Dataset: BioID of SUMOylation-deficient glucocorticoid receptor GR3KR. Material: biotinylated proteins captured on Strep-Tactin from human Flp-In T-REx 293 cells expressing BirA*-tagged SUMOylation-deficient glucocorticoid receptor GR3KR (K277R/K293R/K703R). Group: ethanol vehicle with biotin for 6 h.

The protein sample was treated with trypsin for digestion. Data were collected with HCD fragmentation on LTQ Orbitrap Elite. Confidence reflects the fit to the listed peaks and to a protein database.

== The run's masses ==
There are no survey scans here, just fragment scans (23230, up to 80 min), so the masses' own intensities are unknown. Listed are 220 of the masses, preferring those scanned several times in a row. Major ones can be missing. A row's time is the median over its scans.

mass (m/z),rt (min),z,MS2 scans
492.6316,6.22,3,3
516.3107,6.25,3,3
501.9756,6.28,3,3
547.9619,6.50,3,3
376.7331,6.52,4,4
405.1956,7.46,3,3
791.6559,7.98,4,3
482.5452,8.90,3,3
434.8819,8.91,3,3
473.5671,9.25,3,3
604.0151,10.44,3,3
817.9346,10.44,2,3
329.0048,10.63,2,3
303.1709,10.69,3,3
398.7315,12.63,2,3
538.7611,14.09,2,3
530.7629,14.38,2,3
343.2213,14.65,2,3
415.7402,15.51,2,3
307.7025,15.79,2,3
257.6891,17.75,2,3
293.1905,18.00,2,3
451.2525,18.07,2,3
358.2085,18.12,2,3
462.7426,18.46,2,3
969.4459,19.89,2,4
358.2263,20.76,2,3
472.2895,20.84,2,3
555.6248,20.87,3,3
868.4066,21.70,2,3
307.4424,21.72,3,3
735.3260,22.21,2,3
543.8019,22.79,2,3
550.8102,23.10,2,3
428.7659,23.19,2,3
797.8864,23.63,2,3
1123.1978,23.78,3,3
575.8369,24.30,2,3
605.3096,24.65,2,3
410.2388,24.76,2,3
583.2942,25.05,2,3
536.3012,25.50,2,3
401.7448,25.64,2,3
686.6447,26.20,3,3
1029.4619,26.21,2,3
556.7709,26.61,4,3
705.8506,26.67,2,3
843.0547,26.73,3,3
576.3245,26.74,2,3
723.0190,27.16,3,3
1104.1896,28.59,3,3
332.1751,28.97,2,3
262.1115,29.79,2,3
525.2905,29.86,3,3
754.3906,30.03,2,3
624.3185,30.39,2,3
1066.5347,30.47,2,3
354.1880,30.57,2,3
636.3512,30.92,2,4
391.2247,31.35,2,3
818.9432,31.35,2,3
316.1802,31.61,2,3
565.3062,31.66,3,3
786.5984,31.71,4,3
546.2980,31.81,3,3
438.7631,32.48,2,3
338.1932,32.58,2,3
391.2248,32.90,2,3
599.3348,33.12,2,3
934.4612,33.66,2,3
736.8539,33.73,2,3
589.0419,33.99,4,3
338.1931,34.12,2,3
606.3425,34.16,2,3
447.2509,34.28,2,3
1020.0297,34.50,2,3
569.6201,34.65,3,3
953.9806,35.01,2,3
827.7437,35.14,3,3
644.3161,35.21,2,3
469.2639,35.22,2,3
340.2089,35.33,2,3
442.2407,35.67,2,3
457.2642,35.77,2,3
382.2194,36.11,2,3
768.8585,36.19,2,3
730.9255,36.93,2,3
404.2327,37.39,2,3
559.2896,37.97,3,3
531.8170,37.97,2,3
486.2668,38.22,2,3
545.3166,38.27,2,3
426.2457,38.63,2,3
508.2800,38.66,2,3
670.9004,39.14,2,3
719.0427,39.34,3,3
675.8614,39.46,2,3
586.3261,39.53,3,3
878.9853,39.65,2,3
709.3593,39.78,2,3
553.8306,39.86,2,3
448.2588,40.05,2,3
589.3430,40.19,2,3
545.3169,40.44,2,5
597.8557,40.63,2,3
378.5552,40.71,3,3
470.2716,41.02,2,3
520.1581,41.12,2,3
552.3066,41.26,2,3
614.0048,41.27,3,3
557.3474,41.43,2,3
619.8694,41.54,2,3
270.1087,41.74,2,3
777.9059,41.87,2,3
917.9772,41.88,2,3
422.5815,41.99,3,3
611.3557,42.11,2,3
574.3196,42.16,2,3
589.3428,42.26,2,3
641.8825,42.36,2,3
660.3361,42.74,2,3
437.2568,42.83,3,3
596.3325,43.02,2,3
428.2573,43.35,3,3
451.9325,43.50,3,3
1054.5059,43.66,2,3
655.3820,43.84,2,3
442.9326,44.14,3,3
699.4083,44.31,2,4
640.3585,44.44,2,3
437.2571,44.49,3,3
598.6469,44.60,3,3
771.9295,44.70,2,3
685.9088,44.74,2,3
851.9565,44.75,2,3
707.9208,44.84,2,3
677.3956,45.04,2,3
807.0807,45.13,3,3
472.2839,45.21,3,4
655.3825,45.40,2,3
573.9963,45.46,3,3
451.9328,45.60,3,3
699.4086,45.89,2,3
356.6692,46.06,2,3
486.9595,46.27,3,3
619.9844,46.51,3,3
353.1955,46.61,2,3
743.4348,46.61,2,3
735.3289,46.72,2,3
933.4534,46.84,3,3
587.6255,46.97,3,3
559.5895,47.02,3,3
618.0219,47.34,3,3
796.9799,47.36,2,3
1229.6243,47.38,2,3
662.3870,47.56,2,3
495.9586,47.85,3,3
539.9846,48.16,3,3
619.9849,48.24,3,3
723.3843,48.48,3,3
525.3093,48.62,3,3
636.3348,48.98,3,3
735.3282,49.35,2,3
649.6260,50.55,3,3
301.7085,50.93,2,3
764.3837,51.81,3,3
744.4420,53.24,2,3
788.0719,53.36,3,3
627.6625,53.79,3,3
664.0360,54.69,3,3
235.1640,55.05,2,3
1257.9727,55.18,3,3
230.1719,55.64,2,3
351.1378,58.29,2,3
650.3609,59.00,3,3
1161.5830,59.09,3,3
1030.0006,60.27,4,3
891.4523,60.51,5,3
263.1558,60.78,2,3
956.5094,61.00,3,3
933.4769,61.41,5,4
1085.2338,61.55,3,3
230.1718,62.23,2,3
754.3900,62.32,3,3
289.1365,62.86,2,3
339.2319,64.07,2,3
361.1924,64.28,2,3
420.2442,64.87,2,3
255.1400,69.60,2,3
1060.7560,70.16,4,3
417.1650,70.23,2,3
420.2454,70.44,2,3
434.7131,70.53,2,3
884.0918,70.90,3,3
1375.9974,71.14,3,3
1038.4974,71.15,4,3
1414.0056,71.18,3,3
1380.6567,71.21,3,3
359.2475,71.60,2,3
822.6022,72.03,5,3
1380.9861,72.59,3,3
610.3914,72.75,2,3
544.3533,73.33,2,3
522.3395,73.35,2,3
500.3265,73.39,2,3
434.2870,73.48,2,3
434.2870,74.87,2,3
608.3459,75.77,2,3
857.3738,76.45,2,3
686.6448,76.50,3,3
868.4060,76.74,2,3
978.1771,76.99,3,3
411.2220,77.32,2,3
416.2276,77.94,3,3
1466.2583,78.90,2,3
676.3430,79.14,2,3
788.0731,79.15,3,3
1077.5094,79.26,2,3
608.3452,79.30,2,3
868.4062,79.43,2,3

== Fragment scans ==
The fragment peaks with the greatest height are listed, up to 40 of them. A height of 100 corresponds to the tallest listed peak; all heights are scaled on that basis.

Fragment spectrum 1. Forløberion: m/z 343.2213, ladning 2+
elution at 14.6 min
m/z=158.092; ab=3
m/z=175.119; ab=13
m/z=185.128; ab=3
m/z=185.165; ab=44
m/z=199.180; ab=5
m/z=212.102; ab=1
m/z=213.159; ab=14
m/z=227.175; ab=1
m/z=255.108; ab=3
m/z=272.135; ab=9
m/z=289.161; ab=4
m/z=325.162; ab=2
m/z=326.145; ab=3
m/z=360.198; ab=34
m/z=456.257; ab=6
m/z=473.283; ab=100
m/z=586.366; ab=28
Candidate: VLALGGR
Assignment confidence: 95%
Other possibilities: none
Protein: Protein kinase C gamma type (PRKCG, P05129)
Assignments: {"175.119": "y1+", "289.161": "y3+", "473.283": "y5+", "586.366": "y6+", "213.159": "b2+", "158.092": "y1-NH3+", "272.135": "y3-NH3+", "456.257": "y5-NH3+", "185.165": "a2+", "185.128": "int LA"}

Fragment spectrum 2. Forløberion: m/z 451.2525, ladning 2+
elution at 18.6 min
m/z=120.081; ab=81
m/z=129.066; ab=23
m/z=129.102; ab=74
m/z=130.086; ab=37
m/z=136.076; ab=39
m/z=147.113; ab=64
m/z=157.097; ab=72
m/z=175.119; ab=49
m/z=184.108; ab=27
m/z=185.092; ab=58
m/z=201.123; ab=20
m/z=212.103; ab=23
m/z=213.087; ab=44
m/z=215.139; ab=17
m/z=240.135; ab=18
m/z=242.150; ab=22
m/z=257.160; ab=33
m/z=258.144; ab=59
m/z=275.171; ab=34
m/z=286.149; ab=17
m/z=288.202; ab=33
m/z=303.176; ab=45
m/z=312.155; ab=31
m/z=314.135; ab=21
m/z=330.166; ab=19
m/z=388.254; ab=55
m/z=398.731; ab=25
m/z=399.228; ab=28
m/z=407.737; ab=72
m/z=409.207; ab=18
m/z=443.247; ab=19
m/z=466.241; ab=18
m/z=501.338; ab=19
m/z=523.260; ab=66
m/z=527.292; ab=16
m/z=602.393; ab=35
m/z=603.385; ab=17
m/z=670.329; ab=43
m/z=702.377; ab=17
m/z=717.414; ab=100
Candidate: SPDTILQK
Assignment confidence: 99%
Other possibilities: none
Protein: Eukaryotic translation initiation factor 2 subunit 2 (EIF2S2, P20042)
Assignments: {"147.113": "y1+", "275.171": "y2+", "388.254": "y3+", "501.338": "y4+", "602.393": "y5+", "717.414": "y6+", "407.737": "y7++", "185.092": "b2+", "129.102": "y1-H2O+", "130.086": "y1-NH3+", "257.160": "y2-H2O+", "258.144": "y2-NH3+", "398.731": "y7-H2O++", "399.228": "y7-NH3++", "157.097": "a2+", "213.087": "int PD", "215.139": "int TI", "242.150": "int LQ", "312.155": "int DTI-H2O", "314.135": "int PDT", "330.166": "int DTI", "443.247": "int DTIL"}

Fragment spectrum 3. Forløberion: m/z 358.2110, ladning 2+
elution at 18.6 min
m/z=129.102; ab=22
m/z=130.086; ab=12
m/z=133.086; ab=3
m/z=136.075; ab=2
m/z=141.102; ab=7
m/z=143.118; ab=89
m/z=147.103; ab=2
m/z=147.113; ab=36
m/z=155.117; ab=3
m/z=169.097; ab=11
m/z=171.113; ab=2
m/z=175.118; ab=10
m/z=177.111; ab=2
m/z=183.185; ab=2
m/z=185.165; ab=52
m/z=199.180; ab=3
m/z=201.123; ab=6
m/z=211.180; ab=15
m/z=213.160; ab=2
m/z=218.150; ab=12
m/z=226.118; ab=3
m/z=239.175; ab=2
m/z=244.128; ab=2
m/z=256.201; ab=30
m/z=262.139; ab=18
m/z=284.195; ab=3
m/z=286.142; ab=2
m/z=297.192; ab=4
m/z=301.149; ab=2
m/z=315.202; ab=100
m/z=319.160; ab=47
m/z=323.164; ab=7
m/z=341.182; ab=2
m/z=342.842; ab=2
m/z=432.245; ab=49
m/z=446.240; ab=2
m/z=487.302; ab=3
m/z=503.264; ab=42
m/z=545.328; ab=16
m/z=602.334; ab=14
Candidate: LVGMPAK
Assignment confidence: 99%
Other possibilities: none
Protein: Stress-70 protein, mitochondrial (HSPA9, P38646)
Assignments: {"147.113": "y1+", "218.150": "y2+", "315.202": "y3+", "446.240": "y4+", "503.264": "y5+", "602.334": "y6+", "213.160": "b2+", "129.102": "y1-H2O+", "130.086": "y1-NH3+", "201.123": "y2-NH3+", "297.192": "y3-H2O+", "185.165": "a2+", "141.102": "int PA-CO", "169.097": "int PA"}

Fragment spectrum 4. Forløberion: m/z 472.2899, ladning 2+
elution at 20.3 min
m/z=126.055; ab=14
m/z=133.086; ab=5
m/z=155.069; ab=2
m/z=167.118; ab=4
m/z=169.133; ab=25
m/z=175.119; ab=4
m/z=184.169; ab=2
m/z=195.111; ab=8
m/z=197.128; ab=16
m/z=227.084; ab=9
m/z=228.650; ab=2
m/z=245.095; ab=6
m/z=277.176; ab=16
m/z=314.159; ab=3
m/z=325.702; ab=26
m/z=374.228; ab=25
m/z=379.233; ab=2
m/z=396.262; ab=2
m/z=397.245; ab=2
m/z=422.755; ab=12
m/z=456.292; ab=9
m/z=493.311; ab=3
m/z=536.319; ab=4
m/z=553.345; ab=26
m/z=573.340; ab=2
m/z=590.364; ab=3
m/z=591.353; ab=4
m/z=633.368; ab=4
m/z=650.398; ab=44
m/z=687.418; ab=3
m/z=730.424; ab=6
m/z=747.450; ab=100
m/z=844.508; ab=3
Candidate: VPPPPPIAR
Assignment confidence: 99%
Other possibilities: none
Protein: Heterogeneous nuclear ribonucleoproteins C1/C2 (HNRNPC, P07910)
Assignments: {"175.119": "y1+", "456.292": "y4+", "228.650": "y4++", "553.345": "y5+", "277.176": "y5++", "650.398": "y6+", "325.702": "y6++", "747.450": "y7+", "374.228": "y7++", "844.508": "y8+", "422.755": "y8++", "197.128": "b2+", "536.319": "y5-NH3+", "633.368": "y6-NH3+", "730.424": "y7-NH3+", "169.133": "a2+", "167.118": "int PP-CO", "195.111": "int PP", "379.233": "int PPIA", "573.340": "int PPPPIA"}

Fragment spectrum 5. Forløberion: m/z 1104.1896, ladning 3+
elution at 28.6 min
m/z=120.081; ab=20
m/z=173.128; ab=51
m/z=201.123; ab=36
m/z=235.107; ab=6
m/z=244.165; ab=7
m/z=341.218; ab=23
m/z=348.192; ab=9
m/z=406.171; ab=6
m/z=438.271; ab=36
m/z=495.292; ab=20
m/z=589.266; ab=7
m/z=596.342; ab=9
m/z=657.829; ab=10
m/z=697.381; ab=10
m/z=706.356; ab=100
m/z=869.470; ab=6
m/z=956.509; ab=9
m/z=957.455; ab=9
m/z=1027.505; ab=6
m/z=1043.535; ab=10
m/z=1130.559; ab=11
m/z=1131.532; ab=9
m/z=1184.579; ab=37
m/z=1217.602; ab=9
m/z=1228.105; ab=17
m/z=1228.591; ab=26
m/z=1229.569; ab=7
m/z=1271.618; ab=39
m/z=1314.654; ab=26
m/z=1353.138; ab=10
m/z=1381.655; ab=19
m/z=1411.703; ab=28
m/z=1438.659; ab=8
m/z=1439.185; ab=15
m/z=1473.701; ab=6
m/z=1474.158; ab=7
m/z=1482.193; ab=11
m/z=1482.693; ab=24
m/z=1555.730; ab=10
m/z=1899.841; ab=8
Candidate: TVFSNGYSSPSMRPDVSSPPSSSSTATTGPPPK
Assignment confidence: 99%
Other possibilities: none
Protein: Glucocorticoid receptor (NR3C1, P04150)
Assignments: {"244.165": "y2+", "341.218": "y3+", "438.271": "y4+", "495.292": "y5+", "596.342": "y6+", "697.381": "y7+", "869.470": "y9+", "956.509": "y10+", "1043.535": "y11+", "1130.559": "y12+", "1217.602": "y13+", "1314.654": "y14+", "657.829": "y14++", "1411.703": "y15+", "706.356": "y15++", "1184.579": "y24++", "1228.105": "y25++", "1271.618": "y26++", "1353.138": "y27++", "1381.655": "y28++", "1438.659": "y29++", "1482.193": "y30++", "1555.730": "y31++", "201.123": "b2+", "348.192": "b3+", "1899.841": "b18+", "589.266": "b6-NH3+", "173.128": "a2+", "235.107": "int FS", "406.171": "int FSNG", "120.081": "imm(F)", "1482.693": "y30++ 13C"}

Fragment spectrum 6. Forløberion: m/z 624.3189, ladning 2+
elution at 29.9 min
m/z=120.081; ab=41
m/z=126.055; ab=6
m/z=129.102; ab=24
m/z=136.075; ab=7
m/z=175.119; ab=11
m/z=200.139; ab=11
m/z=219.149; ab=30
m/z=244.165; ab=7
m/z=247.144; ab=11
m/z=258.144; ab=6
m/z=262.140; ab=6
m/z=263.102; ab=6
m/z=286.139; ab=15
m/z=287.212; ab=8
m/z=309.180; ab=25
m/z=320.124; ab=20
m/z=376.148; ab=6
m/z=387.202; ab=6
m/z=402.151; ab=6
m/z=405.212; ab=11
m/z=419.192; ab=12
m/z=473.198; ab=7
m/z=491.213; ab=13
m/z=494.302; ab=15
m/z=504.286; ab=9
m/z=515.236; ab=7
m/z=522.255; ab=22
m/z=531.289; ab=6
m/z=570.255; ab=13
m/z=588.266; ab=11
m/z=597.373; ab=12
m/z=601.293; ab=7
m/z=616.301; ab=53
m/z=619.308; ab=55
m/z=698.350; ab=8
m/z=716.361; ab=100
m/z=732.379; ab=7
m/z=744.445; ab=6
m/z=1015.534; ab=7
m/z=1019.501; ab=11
Candidate: VFDGIPPPYDK
Assignment confidence: 99%
Other possibilities: none
Protein: Large ribosomal subunit protein uL13 (RPL13A, P40429) (or a close relative)
Assignments: {"262.140": "y2+", "522.255": "y4+", "619.308": "y5+", "716.361": "y6+", "247.144": "b2+", "419.192": "b4+", "129.102": "y1-H2O+", "601.293": "y5-H2O+", "698.350": "y6-H2O+", "219.149": "a2+", "263.102": "int FD", "286.139": "int DGI", "320.124": "int FDG", "376.148": "int PYD", "570.255": "int PPPYD", "120.081": "imm(F)", "136.075": "imm(Y)"}

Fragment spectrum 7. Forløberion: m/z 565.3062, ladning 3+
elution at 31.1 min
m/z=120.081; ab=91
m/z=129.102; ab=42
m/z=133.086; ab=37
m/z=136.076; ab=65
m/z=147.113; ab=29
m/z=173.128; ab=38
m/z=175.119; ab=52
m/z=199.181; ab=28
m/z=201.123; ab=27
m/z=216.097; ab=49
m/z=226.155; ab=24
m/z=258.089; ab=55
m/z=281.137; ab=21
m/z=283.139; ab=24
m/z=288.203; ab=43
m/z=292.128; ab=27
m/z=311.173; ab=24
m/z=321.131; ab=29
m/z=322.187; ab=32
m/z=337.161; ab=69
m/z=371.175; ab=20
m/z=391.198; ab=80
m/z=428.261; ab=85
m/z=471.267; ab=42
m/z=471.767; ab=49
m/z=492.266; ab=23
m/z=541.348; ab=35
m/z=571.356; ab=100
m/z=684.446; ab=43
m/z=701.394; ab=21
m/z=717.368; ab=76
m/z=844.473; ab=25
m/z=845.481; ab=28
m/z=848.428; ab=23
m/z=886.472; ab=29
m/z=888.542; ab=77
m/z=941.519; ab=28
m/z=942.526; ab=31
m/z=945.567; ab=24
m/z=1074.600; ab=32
Candidate: LSQYQEPLH(cam)LPGVR
Assignment confidence: 20%
Other possibilities: LSQYQE(cam)PLHLPGVR 15%
Protein: Propionyl-CoA carboxylase alpha chain, mitochondrial (PCCA, P05165), if the peptide is right
Assignments under the best match: {"175.119": "y1+", "428.261": "y4+", "541.348": "y5+", "945.567": "y8+", "1074.600": "y9+", "201.123": "b2+", "311.173": "b3-H2O+", "173.128": "a2+", "136.076": "imm(Y)"}

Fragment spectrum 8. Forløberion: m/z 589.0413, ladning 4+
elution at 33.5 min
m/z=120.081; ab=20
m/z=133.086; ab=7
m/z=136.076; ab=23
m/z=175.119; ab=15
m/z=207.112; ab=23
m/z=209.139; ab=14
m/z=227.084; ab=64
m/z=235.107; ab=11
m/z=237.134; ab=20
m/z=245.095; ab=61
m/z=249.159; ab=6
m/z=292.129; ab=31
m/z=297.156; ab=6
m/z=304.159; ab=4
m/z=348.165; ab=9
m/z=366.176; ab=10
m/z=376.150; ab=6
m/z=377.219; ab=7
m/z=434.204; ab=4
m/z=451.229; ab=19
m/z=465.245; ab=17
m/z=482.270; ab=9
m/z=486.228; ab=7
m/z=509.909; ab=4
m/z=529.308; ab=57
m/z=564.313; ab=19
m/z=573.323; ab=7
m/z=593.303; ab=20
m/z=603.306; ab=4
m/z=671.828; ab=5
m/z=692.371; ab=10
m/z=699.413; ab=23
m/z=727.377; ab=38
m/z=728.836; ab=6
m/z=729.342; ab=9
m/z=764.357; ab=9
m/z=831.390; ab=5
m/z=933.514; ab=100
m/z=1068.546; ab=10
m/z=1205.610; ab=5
Candidate: HVEVQVFGDHHGNAVYLFER
Assignment confidence: 99%
Other possibilities: none
Protein: Methylcrotonoyl-CoA carboxylase subunit alpha, mitochondrial (MCCC1, Q96RQ3)
Assignments: {"175.119": "y1+", "304.159": "y2+", "451.229": "y3+", "564.313": "y4+", "727.377": "y5+", "1068.546": "y9+", "1205.610": "y10+", "603.306": "y10++", "729.342": "y12++", "831.390": "y14++", "237.134": "b2+", "366.176": "b3+", "465.245": "b4+", "593.303": "b5+", "297.156": "b5++", "692.371": "b6+", "728.836": "b13++", "486.228": "b13+++", "764.357": "b14++", "509.909": "b14+++", "434.204": "y3-NH3+", "348.165": "b3-H2O+", "209.139": "a2+", "120.081": "imm(F)", "136.076": "imm(Y)"}

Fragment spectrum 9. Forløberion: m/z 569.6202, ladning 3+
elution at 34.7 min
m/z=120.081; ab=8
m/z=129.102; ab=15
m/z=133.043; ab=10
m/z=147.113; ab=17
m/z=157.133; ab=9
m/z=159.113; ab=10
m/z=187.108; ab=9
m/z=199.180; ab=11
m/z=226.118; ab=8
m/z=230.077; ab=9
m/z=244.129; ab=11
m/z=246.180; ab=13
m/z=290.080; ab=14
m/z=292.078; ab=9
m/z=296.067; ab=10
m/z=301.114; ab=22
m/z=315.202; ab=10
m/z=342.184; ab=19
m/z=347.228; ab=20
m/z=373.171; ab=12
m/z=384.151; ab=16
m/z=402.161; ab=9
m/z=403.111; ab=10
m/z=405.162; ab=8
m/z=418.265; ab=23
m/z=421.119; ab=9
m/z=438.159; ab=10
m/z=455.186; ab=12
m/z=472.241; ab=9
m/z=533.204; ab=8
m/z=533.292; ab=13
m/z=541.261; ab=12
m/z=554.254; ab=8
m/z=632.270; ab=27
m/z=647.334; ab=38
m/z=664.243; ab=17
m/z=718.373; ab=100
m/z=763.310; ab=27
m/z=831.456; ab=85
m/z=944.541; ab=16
Candidate: VSGVEC(cam)MIIANDATVK
Assignment confidence: 99%
Other possibilities: none
Protein: Methylcrotonoyl-CoA carboxylase beta chain, mitochondrial (MCCC2, Q9HCC0)
Assignments: {"147.113": "y1+", "246.180": "y2+", "347.228": "y3+", "418.265": "y4+", "533.292": "y5+", "647.334": "y6+", "718.373": "y7+", "831.456": "y8+", "944.541": "y9+", "187.108": "b2+", "244.129": "b3+", "472.241": "b5+", "632.270": "b6+", "763.310": "b7+", "129.102": "y1-H2O+", "226.118": "b3-H2O+", "159.113": "a2+", "230.077": "int ND", "290.080": "int EC(cam)", "292.078": "int C(cam)M", "301.114": "int AND", "373.171": "int SGVE", "402.161": "int NDAT", "403.111": "int EC(cam)M-H2O", "405.162": "int C(cam)MI", "421.119": "int EC(cam)M", "133.043": "imm(C(cam))"}

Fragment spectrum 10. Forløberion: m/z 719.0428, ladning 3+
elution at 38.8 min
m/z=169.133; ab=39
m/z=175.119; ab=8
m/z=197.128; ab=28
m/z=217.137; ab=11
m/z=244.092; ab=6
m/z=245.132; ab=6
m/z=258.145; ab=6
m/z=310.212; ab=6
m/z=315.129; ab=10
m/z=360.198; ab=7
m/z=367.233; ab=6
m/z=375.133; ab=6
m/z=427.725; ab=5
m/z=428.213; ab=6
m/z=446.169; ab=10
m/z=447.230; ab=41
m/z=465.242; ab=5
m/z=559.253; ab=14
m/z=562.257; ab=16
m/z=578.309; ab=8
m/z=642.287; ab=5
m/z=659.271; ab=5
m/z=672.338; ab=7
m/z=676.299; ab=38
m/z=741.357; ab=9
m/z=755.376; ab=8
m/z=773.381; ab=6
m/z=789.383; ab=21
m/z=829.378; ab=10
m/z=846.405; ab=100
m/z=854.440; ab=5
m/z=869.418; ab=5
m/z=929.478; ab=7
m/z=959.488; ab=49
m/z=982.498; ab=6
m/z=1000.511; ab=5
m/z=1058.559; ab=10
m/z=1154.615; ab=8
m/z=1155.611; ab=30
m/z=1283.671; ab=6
Candidate: IMDQAITVGAPVIGLNDSGGAR
Assignment confidence: 99%
Other possibilities: none
Protein: Propionyl-CoA carboxylase beta chain, mitochondrial (PCCB, P05166)
Assignments: {"175.119": "y1+", "360.198": "y4+", "447.230": "y5+", "562.257": "y6+", "676.299": "y7+", "789.383": "y8+", "846.405": "y9+", "959.488": "y10+", "1058.559": "y11+", "1155.611": "y12+", "578.309": "y12++", "1283.671": "y14+", "245.132": "b2+", "559.253": "b5+", "672.338": "b6+", "773.381": "b7+", "929.478": "b9+", "1000.511": "b10+", "659.271": "y7-NH3+", "829.378": "y9-NH3+", "755.376": "b7-H2O+", "854.440": "b8-H2O+", "982.498": "b10-H2O+", "217.137": "a2+", "169.133": "int PV-CO", "197.128": "int PV", "244.092": "int DQ", "258.145": "int TVG", "310.212": "int PVI", "315.129": "int DQA", "367.233": "int PVIG", "375.133": "int MDQ", "428.213": "int DQAI", "446.169": "int MDQA"}

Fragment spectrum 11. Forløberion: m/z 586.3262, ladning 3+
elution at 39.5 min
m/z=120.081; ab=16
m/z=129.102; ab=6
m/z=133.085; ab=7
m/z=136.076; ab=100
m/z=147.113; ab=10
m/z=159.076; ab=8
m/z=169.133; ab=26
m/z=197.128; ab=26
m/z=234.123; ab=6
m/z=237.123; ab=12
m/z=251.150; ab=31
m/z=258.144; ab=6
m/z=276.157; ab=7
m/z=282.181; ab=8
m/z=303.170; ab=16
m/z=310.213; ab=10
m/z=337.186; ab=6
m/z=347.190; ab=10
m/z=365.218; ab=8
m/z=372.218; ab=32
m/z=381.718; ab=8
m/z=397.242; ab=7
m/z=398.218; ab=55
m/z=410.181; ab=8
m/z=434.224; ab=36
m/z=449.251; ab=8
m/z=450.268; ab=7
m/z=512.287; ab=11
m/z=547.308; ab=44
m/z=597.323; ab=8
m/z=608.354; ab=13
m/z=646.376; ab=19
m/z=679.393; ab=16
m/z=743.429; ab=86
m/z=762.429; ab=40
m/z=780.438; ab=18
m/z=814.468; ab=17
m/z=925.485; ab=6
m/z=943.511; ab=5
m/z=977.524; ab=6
Candidate: IHFPLATYAPVISAEK
Assignment confidence: 99%
Other possibilities: none
Protein: Tubulin alpha-1A chain (TUBA1A, Q71U36) (or a close relative)
Assignments: {"147.113": "y1+", "276.157": "y2+", "347.190": "y3+", "434.224": "y4+", "547.308": "y5+", "646.376": "y6+", "743.429": "y7+", "372.218": "y7++", "814.468": "y8+", "977.524": "y9+", "251.150": "b2+", "398.218": "b3+", "608.354": "b5+", "679.393": "b6+", "780.438": "b7+", "129.102": "y1-H2O+", "258.144": "y2-H2O+", "762.429": "b7-H2O+", "381.718": "b7-H2O++", "925.485": "b8-H2O+", "159.076": "int SA", "169.133": "int PV-CO", "197.128": "int PV", "282.181": "int PLA", "310.213": "int PVI", "397.242": "int PVIS", "597.323": "int PVISAE", "120.081": "imm(F)", "136.076": "imm(Y)"}

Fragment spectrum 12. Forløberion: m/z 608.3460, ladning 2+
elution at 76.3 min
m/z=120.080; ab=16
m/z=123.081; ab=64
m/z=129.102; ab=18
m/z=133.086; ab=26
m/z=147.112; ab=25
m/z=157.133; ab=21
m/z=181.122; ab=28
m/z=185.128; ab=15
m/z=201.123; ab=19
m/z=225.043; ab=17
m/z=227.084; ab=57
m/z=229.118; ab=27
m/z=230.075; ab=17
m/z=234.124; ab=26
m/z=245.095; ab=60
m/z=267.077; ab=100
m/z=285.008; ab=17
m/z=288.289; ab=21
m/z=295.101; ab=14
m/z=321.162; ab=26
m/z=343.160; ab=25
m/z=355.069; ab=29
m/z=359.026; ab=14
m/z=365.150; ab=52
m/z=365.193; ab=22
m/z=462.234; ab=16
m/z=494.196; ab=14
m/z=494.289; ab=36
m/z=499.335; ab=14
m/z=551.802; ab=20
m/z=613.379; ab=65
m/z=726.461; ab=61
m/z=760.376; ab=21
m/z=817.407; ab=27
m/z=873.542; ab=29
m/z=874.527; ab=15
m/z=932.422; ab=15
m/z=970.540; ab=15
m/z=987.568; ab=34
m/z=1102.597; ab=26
Candidate: LDNFINRPVK
Assignment confidence: 99%
Other possibilities: none
Protein: Bifunctional ligase/repressor BirA (birA, P06709, Escherichia coli), a common contaminant
Assignments: {"147.112": "y1+", "499.335": "y4+", "613.379": "y5+", "726.461": "y6+", "987.568": "y8+", "494.289": "y8++", "1102.597": "y9+", "551.802": "y9++", "229.118": "b2+", "343.160": "b3+", "129.102": "y1-H2O+", "970.540": "y8-NH3+", "201.123": "a2+", "120.080": "imm(F)"}

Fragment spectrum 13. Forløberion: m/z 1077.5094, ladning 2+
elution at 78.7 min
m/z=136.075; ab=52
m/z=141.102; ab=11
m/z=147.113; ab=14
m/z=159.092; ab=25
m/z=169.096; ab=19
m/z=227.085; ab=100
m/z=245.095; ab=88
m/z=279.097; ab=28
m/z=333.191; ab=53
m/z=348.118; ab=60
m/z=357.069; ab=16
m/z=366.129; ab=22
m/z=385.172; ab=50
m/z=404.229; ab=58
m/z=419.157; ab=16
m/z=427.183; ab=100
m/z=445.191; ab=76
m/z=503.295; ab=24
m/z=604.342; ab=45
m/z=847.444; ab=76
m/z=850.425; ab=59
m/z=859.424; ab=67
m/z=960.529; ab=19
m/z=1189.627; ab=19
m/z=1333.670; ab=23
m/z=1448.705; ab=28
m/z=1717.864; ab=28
Candidate: YDSAPATDGSGTALGWTVAWK
Assignment confidence: 99%
Other possibilities: none
Protein: Streptavidin (P22629, Streptomyces avidinii), a common contaminant
Assignments: {"147.113": "y1+", "333.191": "y2+", "404.229": "y3+", "503.295": "y4+", "604.342": "y5+", "847.444": "y7+", "960.529": "y8+", "1189.627": "y11+", "1333.670": "y13+", "1448.705": "y14+", "1717.864": "y17+", "859.424": "y17++", "279.097": "b2+", "366.129": "b3+", "850.425": "y17-H2O++", "348.118": "b3-H2O+", "419.157": "b4-H2O+", "141.102": "int AP-CO", "169.096": "int AP", "385.172": "int PATD", "136.075": "imm(Y)", "159.092": "imm(W)"}

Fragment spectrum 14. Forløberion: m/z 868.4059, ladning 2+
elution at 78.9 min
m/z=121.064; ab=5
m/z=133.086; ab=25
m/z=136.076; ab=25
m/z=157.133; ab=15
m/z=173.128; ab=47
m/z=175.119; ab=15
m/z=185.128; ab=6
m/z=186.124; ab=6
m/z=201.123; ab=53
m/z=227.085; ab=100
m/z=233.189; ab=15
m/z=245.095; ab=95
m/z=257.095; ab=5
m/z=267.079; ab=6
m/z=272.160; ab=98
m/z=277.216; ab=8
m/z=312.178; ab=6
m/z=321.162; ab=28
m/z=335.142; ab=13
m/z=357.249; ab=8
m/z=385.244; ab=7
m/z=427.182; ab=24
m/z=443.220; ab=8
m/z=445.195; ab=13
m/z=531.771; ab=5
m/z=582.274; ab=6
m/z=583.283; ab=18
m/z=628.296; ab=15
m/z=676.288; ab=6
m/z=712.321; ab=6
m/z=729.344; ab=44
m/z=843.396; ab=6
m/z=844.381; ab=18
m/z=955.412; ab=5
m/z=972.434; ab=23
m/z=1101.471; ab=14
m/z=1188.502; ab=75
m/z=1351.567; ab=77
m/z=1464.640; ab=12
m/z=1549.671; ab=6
Candidate: TVAIYSEQDTGQMHR
Assignment confidence: 99%
Other possibilities: none
Protein: Pyruvate carboxylase, mitochondrial (PC, P11498)
Assignments: {"175.119": "y1+", "312.178": "y2+", "443.220": "y3+", "628.296": "y5+", "729.344": "y6+", "844.381": "y7+", "972.434": "y8+", "1101.471": "y9+", "1188.502": "y10+", "1351.567": "y11+", "676.288": "y11++", "1464.640": "y12+", "201.123": "b2+", "272.160": "b3+", "385.244": "b4+", "712.321": "y6-NH3+", "955.412": "y8-NH3+", "173.128": "a2+", "357.249": "a4+", "157.133": "int AI-CO", "185.128": "int AI", "136.076": "imm(Y)"}

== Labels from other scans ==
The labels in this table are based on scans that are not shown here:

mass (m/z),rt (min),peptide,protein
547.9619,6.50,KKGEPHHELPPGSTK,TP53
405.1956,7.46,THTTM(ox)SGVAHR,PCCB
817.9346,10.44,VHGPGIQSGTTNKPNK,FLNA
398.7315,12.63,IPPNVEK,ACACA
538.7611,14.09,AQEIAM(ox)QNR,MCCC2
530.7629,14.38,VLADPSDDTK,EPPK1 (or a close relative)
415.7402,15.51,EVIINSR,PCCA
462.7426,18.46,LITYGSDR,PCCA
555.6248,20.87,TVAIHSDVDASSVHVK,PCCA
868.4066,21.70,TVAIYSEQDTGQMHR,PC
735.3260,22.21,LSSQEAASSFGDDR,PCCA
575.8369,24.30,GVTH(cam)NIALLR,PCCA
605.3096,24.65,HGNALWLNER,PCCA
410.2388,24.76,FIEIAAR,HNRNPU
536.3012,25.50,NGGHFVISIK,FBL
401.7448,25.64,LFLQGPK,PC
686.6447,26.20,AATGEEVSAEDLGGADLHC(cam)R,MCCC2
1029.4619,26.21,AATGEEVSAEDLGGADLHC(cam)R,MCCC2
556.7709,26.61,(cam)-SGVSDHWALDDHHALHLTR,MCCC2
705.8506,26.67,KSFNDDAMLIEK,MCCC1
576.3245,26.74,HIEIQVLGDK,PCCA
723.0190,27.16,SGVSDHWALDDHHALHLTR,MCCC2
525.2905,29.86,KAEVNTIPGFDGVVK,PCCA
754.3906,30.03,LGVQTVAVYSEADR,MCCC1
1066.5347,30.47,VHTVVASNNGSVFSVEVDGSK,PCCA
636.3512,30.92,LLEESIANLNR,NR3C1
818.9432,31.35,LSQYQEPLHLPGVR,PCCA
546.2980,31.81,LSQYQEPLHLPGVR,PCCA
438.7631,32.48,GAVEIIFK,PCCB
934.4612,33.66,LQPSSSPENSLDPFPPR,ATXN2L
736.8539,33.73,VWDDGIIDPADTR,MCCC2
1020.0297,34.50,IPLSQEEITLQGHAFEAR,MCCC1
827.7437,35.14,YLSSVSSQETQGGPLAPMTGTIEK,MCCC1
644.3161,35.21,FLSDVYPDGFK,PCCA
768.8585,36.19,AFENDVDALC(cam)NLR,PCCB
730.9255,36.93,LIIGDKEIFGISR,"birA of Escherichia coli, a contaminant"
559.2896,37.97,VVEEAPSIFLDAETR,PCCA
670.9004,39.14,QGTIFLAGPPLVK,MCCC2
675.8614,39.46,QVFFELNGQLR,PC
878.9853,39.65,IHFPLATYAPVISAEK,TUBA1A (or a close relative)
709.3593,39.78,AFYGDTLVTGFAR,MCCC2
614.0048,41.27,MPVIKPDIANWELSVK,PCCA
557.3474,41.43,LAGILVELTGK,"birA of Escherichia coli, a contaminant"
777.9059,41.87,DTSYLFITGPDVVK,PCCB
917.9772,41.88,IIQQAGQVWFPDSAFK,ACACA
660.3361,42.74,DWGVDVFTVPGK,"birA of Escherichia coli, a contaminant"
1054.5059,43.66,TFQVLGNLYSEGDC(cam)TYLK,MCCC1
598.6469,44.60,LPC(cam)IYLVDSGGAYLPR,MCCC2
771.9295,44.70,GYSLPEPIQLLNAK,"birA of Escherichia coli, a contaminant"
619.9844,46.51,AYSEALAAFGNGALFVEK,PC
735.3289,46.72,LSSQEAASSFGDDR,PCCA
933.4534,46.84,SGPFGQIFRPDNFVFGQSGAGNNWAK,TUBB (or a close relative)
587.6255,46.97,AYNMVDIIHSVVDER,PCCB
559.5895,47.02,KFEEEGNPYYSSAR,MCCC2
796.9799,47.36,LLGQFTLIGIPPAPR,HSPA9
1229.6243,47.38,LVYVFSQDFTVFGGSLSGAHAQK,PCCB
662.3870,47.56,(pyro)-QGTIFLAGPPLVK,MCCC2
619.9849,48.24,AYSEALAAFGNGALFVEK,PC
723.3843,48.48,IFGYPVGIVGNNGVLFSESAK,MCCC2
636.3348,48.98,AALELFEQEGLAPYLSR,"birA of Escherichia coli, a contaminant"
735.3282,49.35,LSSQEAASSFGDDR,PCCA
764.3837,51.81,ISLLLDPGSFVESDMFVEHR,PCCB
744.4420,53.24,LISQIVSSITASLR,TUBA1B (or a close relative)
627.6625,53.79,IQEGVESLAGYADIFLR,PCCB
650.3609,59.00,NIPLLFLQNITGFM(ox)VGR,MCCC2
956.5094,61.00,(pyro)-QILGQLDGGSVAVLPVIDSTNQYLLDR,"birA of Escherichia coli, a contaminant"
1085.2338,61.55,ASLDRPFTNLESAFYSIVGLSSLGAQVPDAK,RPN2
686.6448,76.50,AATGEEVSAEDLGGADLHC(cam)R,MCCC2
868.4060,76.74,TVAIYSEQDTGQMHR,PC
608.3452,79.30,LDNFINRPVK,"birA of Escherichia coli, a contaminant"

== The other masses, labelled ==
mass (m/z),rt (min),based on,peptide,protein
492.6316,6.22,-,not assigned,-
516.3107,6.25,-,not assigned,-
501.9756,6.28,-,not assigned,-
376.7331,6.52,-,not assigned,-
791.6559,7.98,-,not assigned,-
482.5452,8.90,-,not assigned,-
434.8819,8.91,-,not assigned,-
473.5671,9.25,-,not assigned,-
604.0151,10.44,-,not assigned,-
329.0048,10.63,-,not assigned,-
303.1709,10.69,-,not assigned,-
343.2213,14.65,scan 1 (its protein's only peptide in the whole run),VLALGGR,PRKCG (rests on one peptide)
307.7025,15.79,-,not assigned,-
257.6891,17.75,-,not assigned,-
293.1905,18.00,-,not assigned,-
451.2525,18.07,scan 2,SPDTILQK,EIF2S2
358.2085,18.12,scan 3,LVGMPAK,HSPA9
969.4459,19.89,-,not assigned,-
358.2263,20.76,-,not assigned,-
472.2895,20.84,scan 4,VPPPPPIAR,HNRNPC
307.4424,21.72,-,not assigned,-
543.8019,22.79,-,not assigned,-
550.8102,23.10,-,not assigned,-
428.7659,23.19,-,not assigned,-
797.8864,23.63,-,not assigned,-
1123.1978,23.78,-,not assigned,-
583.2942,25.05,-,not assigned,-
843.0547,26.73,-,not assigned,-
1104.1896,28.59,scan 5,TVFSNGYSSPSMRPDVSSPPSSSSTATTGPPPK,NR3C1
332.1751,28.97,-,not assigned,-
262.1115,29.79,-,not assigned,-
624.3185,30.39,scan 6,VFDGIPPPYDK,RPL13A (or a close relative)
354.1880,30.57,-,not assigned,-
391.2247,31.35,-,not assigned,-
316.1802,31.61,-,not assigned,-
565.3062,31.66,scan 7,LSQYQEPLH(cam)LPGVR (only a guess),"PCCA, if the peptide is right"
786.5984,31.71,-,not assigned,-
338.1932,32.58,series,"likely a PEG-type polymer or detergent, in a series with steps of C2H4O",-
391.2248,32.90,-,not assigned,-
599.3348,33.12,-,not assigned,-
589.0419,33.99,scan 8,HVEVQVFGDHHGNAVYLFER,MCCC1
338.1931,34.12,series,"likely a PEG-type polymer or detergent, in a series with steps of C2H4O",-
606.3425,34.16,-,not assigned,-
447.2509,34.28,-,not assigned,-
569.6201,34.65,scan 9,VSGVEC(cam)MIIANDATVK,MCCC2
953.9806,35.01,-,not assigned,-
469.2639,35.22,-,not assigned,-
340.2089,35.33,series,"likely a PEG-type polymer or detergent, in a series with steps of C2H4O",-
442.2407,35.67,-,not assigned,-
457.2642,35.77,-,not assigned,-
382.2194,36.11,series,"likely a PEG-type polymer or detergent, in a series with steps of C2H4O",-
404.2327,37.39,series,"likely a PEG-type polymer or detergent, in a series with steps of C2H4O",-
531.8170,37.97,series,"likely a PEG-type polymer or detergent, in a series with steps of C2H4O",-
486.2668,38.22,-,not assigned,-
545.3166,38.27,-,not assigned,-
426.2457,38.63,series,"likely a PEG-type polymer or detergent, in a series with steps of C2H4O",-
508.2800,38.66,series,"likely a PEG-type polymer or detergent, in a series with steps of C2H4O",-
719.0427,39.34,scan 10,IMDQAITVGAPVIGLNDSGGAR,PCCB
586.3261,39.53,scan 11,IHFPLATYAPVISAEK,TUBA1A (or a close relative)
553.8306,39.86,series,"likely a PEG-type polymer or detergent, in a series with steps of C2H4O",-
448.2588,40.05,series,"likely a PEG-type polymer or detergent, in a series with steps of C2H4O",-
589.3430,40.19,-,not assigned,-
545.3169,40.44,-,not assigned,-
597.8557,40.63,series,"likely a PEG-type polymer or detergent, in a series with steps of C2H4O",-
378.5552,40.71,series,"likely a PEG-type polymer or detergent, in a series with steps of C2H4O",-
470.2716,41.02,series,"likely a PEG-type polymer or detergent, in a series with steps of C2H4O",-
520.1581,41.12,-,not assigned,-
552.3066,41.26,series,"likely a PEG-type polymer or detergent, in a series with steps of C2H4O",-
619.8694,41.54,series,"likely a PEG-type polymer or detergent, in a series with steps of C2H4O",-
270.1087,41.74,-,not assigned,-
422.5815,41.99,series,"likely a PEG-type polymer or detergent, in a series with steps of C2H4O",-
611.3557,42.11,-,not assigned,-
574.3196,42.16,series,"likely a PEG-type polymer or detergent, in a series with steps of C2H4O",-
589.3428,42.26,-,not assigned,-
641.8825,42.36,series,"likely a PEG-type polymer or detergent, in a series with steps of C2H4O",-
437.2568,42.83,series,"likely a PEG-type polymer or detergent, in a series with steps of C2H4O",-
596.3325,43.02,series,"likely a PEG-type polymer or detergent, in a series with steps of C2H4O",-
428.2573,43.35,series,"likely a PEG-type polymer or detergent, in a series with steps of C2H4O",-
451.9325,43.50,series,"likely a PEG-type polymer or detergent, in a series with steps of C2H4O",-
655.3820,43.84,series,"likely a PEG-type polymer or detergent, in a series with steps of C2H4O",-
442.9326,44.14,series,"likely a PEG-type polymer or detergent, in a series with steps of C2H4O",-
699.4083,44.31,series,"likely a PEG-type polymer or detergent, in a series with steps of C2H4O",-
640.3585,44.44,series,"likely a PEG-type polymer or detergent, in a series with steps of C2H4O",-
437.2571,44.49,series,"likely a PEG-type polymer or detergent, in a series with steps of C2H4O",-
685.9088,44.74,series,"likely a PEG-type polymer or detergent, in a series with steps of C2H4O",-
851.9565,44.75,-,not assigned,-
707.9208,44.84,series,"likely a PEG-type polymer or detergent, in a series with steps of C2H4O",-
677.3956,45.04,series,"likely a PEG-type polymer or detergent, in a series with steps of C2H4O",-
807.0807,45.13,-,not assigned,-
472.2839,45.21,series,"likely a PEG-type polymer or detergent, in a series with steps of C2H4O",-
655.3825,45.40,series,"likely a PEG-type polymer or detergent, in a series with steps of C2H4O",-
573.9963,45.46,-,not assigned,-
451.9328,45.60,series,"likely a PEG-type polymer or detergent, in a series with steps of C2H4O",-
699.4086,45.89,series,"likely a PEG-type polymer or detergent, in a series with steps of C2H4O",-
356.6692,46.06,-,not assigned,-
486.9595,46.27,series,"likely a PEG-type polymer or detergent, in a series with steps of C2H4O",-
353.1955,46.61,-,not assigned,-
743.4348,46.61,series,"likely a PEG-type polymer or detergent, in a series with steps of C2H4O",-
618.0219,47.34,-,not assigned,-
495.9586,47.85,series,"likely a PEG-type polymer or detergent, in a series with steps of C2H4O",-
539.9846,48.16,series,"likely a PEG-type polymer or detergent, in a series with steps of C2H4O",-
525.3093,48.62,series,"likely a PEG-type polymer or detergent, in a series with steps of C2H4O",-
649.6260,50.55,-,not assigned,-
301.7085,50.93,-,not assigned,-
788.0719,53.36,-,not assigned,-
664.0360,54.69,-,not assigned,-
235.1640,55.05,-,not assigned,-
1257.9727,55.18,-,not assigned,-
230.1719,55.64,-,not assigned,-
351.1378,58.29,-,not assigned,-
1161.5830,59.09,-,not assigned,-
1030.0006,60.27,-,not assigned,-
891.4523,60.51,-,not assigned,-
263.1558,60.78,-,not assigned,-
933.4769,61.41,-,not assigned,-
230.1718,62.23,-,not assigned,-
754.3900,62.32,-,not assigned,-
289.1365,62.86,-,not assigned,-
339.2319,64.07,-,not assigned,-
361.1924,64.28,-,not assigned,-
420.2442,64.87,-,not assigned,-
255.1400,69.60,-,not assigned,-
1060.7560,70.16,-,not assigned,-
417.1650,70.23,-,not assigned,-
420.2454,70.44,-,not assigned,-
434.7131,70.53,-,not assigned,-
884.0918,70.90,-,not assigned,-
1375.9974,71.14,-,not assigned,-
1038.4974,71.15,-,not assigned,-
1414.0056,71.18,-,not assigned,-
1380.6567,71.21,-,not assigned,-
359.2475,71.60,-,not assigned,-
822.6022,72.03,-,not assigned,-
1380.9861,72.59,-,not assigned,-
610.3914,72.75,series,"likely a PEG-type polymer or detergent, in a series with steps of C2H4O",-
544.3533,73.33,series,"likely a PEG-type polymer or detergent, in a series with steps of C2H4O",-
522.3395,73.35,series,"likely a PEG-type polymer or detergent, in a series with steps of C2H4O",-
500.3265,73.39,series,"likely a PEG-type polymer or detergent, in a series with steps of C2H4O",-
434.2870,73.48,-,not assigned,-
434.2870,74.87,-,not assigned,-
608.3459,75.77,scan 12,LDNFINRPVK,"birA of Escherichia coli, a contaminant"
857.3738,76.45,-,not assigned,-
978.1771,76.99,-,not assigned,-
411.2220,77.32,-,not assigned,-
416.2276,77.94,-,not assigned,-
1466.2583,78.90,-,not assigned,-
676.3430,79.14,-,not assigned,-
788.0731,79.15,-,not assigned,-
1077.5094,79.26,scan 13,YDSAPATDGSGTALGWTVAWK,"Streptavidin (P22629) of Streptomyces avidinii, a contaminant"
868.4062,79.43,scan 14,TVAIYSEQDTGQMHR,PC

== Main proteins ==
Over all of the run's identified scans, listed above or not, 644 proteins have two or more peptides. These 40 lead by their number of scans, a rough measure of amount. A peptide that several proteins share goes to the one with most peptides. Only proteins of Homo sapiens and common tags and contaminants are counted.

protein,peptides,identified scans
"Methylcrotonoyl-CoA carboxylase beta chain, mitochondrial (MCCC2, Q9HCC0)",74,353
"Pyruvate carboxylase, mitochondrial (PC, P11498)",89,328
"Propionyl-CoA carboxylase alpha chain, mitochondrial (PCCA, P05165)",57,282
"Methylcrotonoyl-CoA carboxylase subunit alpha, mitochondrial (MCCC1, Q96RQ3)",50,270
"Acetyl-CoA carboxylase 1 (ACACA, Q13085)",135,260
"Propionyl-CoA carboxylase beta chain, mitochondrial (PCCB, P05166)",49,260
"Glucocorticoid receptor (NR3C1, P04150)",50,187
"Bifunctional ligase/repressor BirA (birA, P06709, Escherichia coli), a common contaminant",28,178
"Filamin-A (FLNA, P21333)",103,161
"Fatty acid synthase (FASN, P49327)",69,90
"DNA-dependent protein kinase catalytic subunit (PRKDC, P78527)",58,69
"Tubulin beta chain (TUBB, P07437)",27,68
"Heat shock 70 kDa protein 1A (HSPA1A, P0DMV8)",34,66
"Vimentin (VIM, P08670)",30,45
"Myb-binding protein 1A (MYBBP1A, Q9BQG0)",34,42
"Heat shock cognate 71 kDa protein (HSPA8, P11142)",25,42
"Keratin, type II cytoskeletal 1 (KRT1, P04264), a common contaminant",28,41
"Heterogeneous nuclear ribonucleoprotein U (HNRNPU, Q00839)",30,40
"T-complex protein 1 subunit gamma (CCT3, P49368)",30,40
"Nucleolar RNA helicase 2 (DDX21, Q9NR30)",29,40
"T-complex protein 1 subunit beta (CCT2, P78371)",26,40
"Tubulin alpha-1A chain (TUBA1A, Q71U36) (or a close relative)",21,40
"Elongation factor 1-alpha 1 (EEF1A1, P68104) (or a close relative)",20,40
"T-complex protein 1 subunit alpha (TCP1, P17987)",26,39
"Ataxin-2-like protein (ATXN2L, Q8WWM7)",23,39
"Trypsin (P00761, Sus scrofa), a common contaminant",11,39
"T-complex protein 1 subunit theta (CCT8, P50990)",30,37
"ATP-dependent RNA helicase A (DHX9, Q08211)",28,37
"Myosin-9 (MYH9, P35579)",31,34
"Stress-70 protein, mitochondrial (HSPA9, P38646)",23,34
"T-complex protein 1 subunit epsilon (CCT5, P48643)",23,34
"Neuroblast differentiation-associated protein AHNAK (AHNAK, Q09666)",30,32
"Actin, cytoplasmic 2 (ACTG1, P63261)",19,32
"Myocardin-related transcription factor B (MRTFB, Q9ULH7)",18,31
"Pre-mRNA-processing-splicing factor 8 (PRPF8, Q6P2Q9)",29,30
"Heat shock protein HSP 90-beta (HSP90AB1, P08238)",25,30
"Insulin receptor substrate 4 (IRS4, O14654)",22,30
"Nucleoprotein TPR (TPR, P12270)",27,29
"T-complex protein 1 subunit eta (CCT7, Q99832)",23,29
"DNA topoisomerase 2-alpha (TOP2A, P11388)",27,28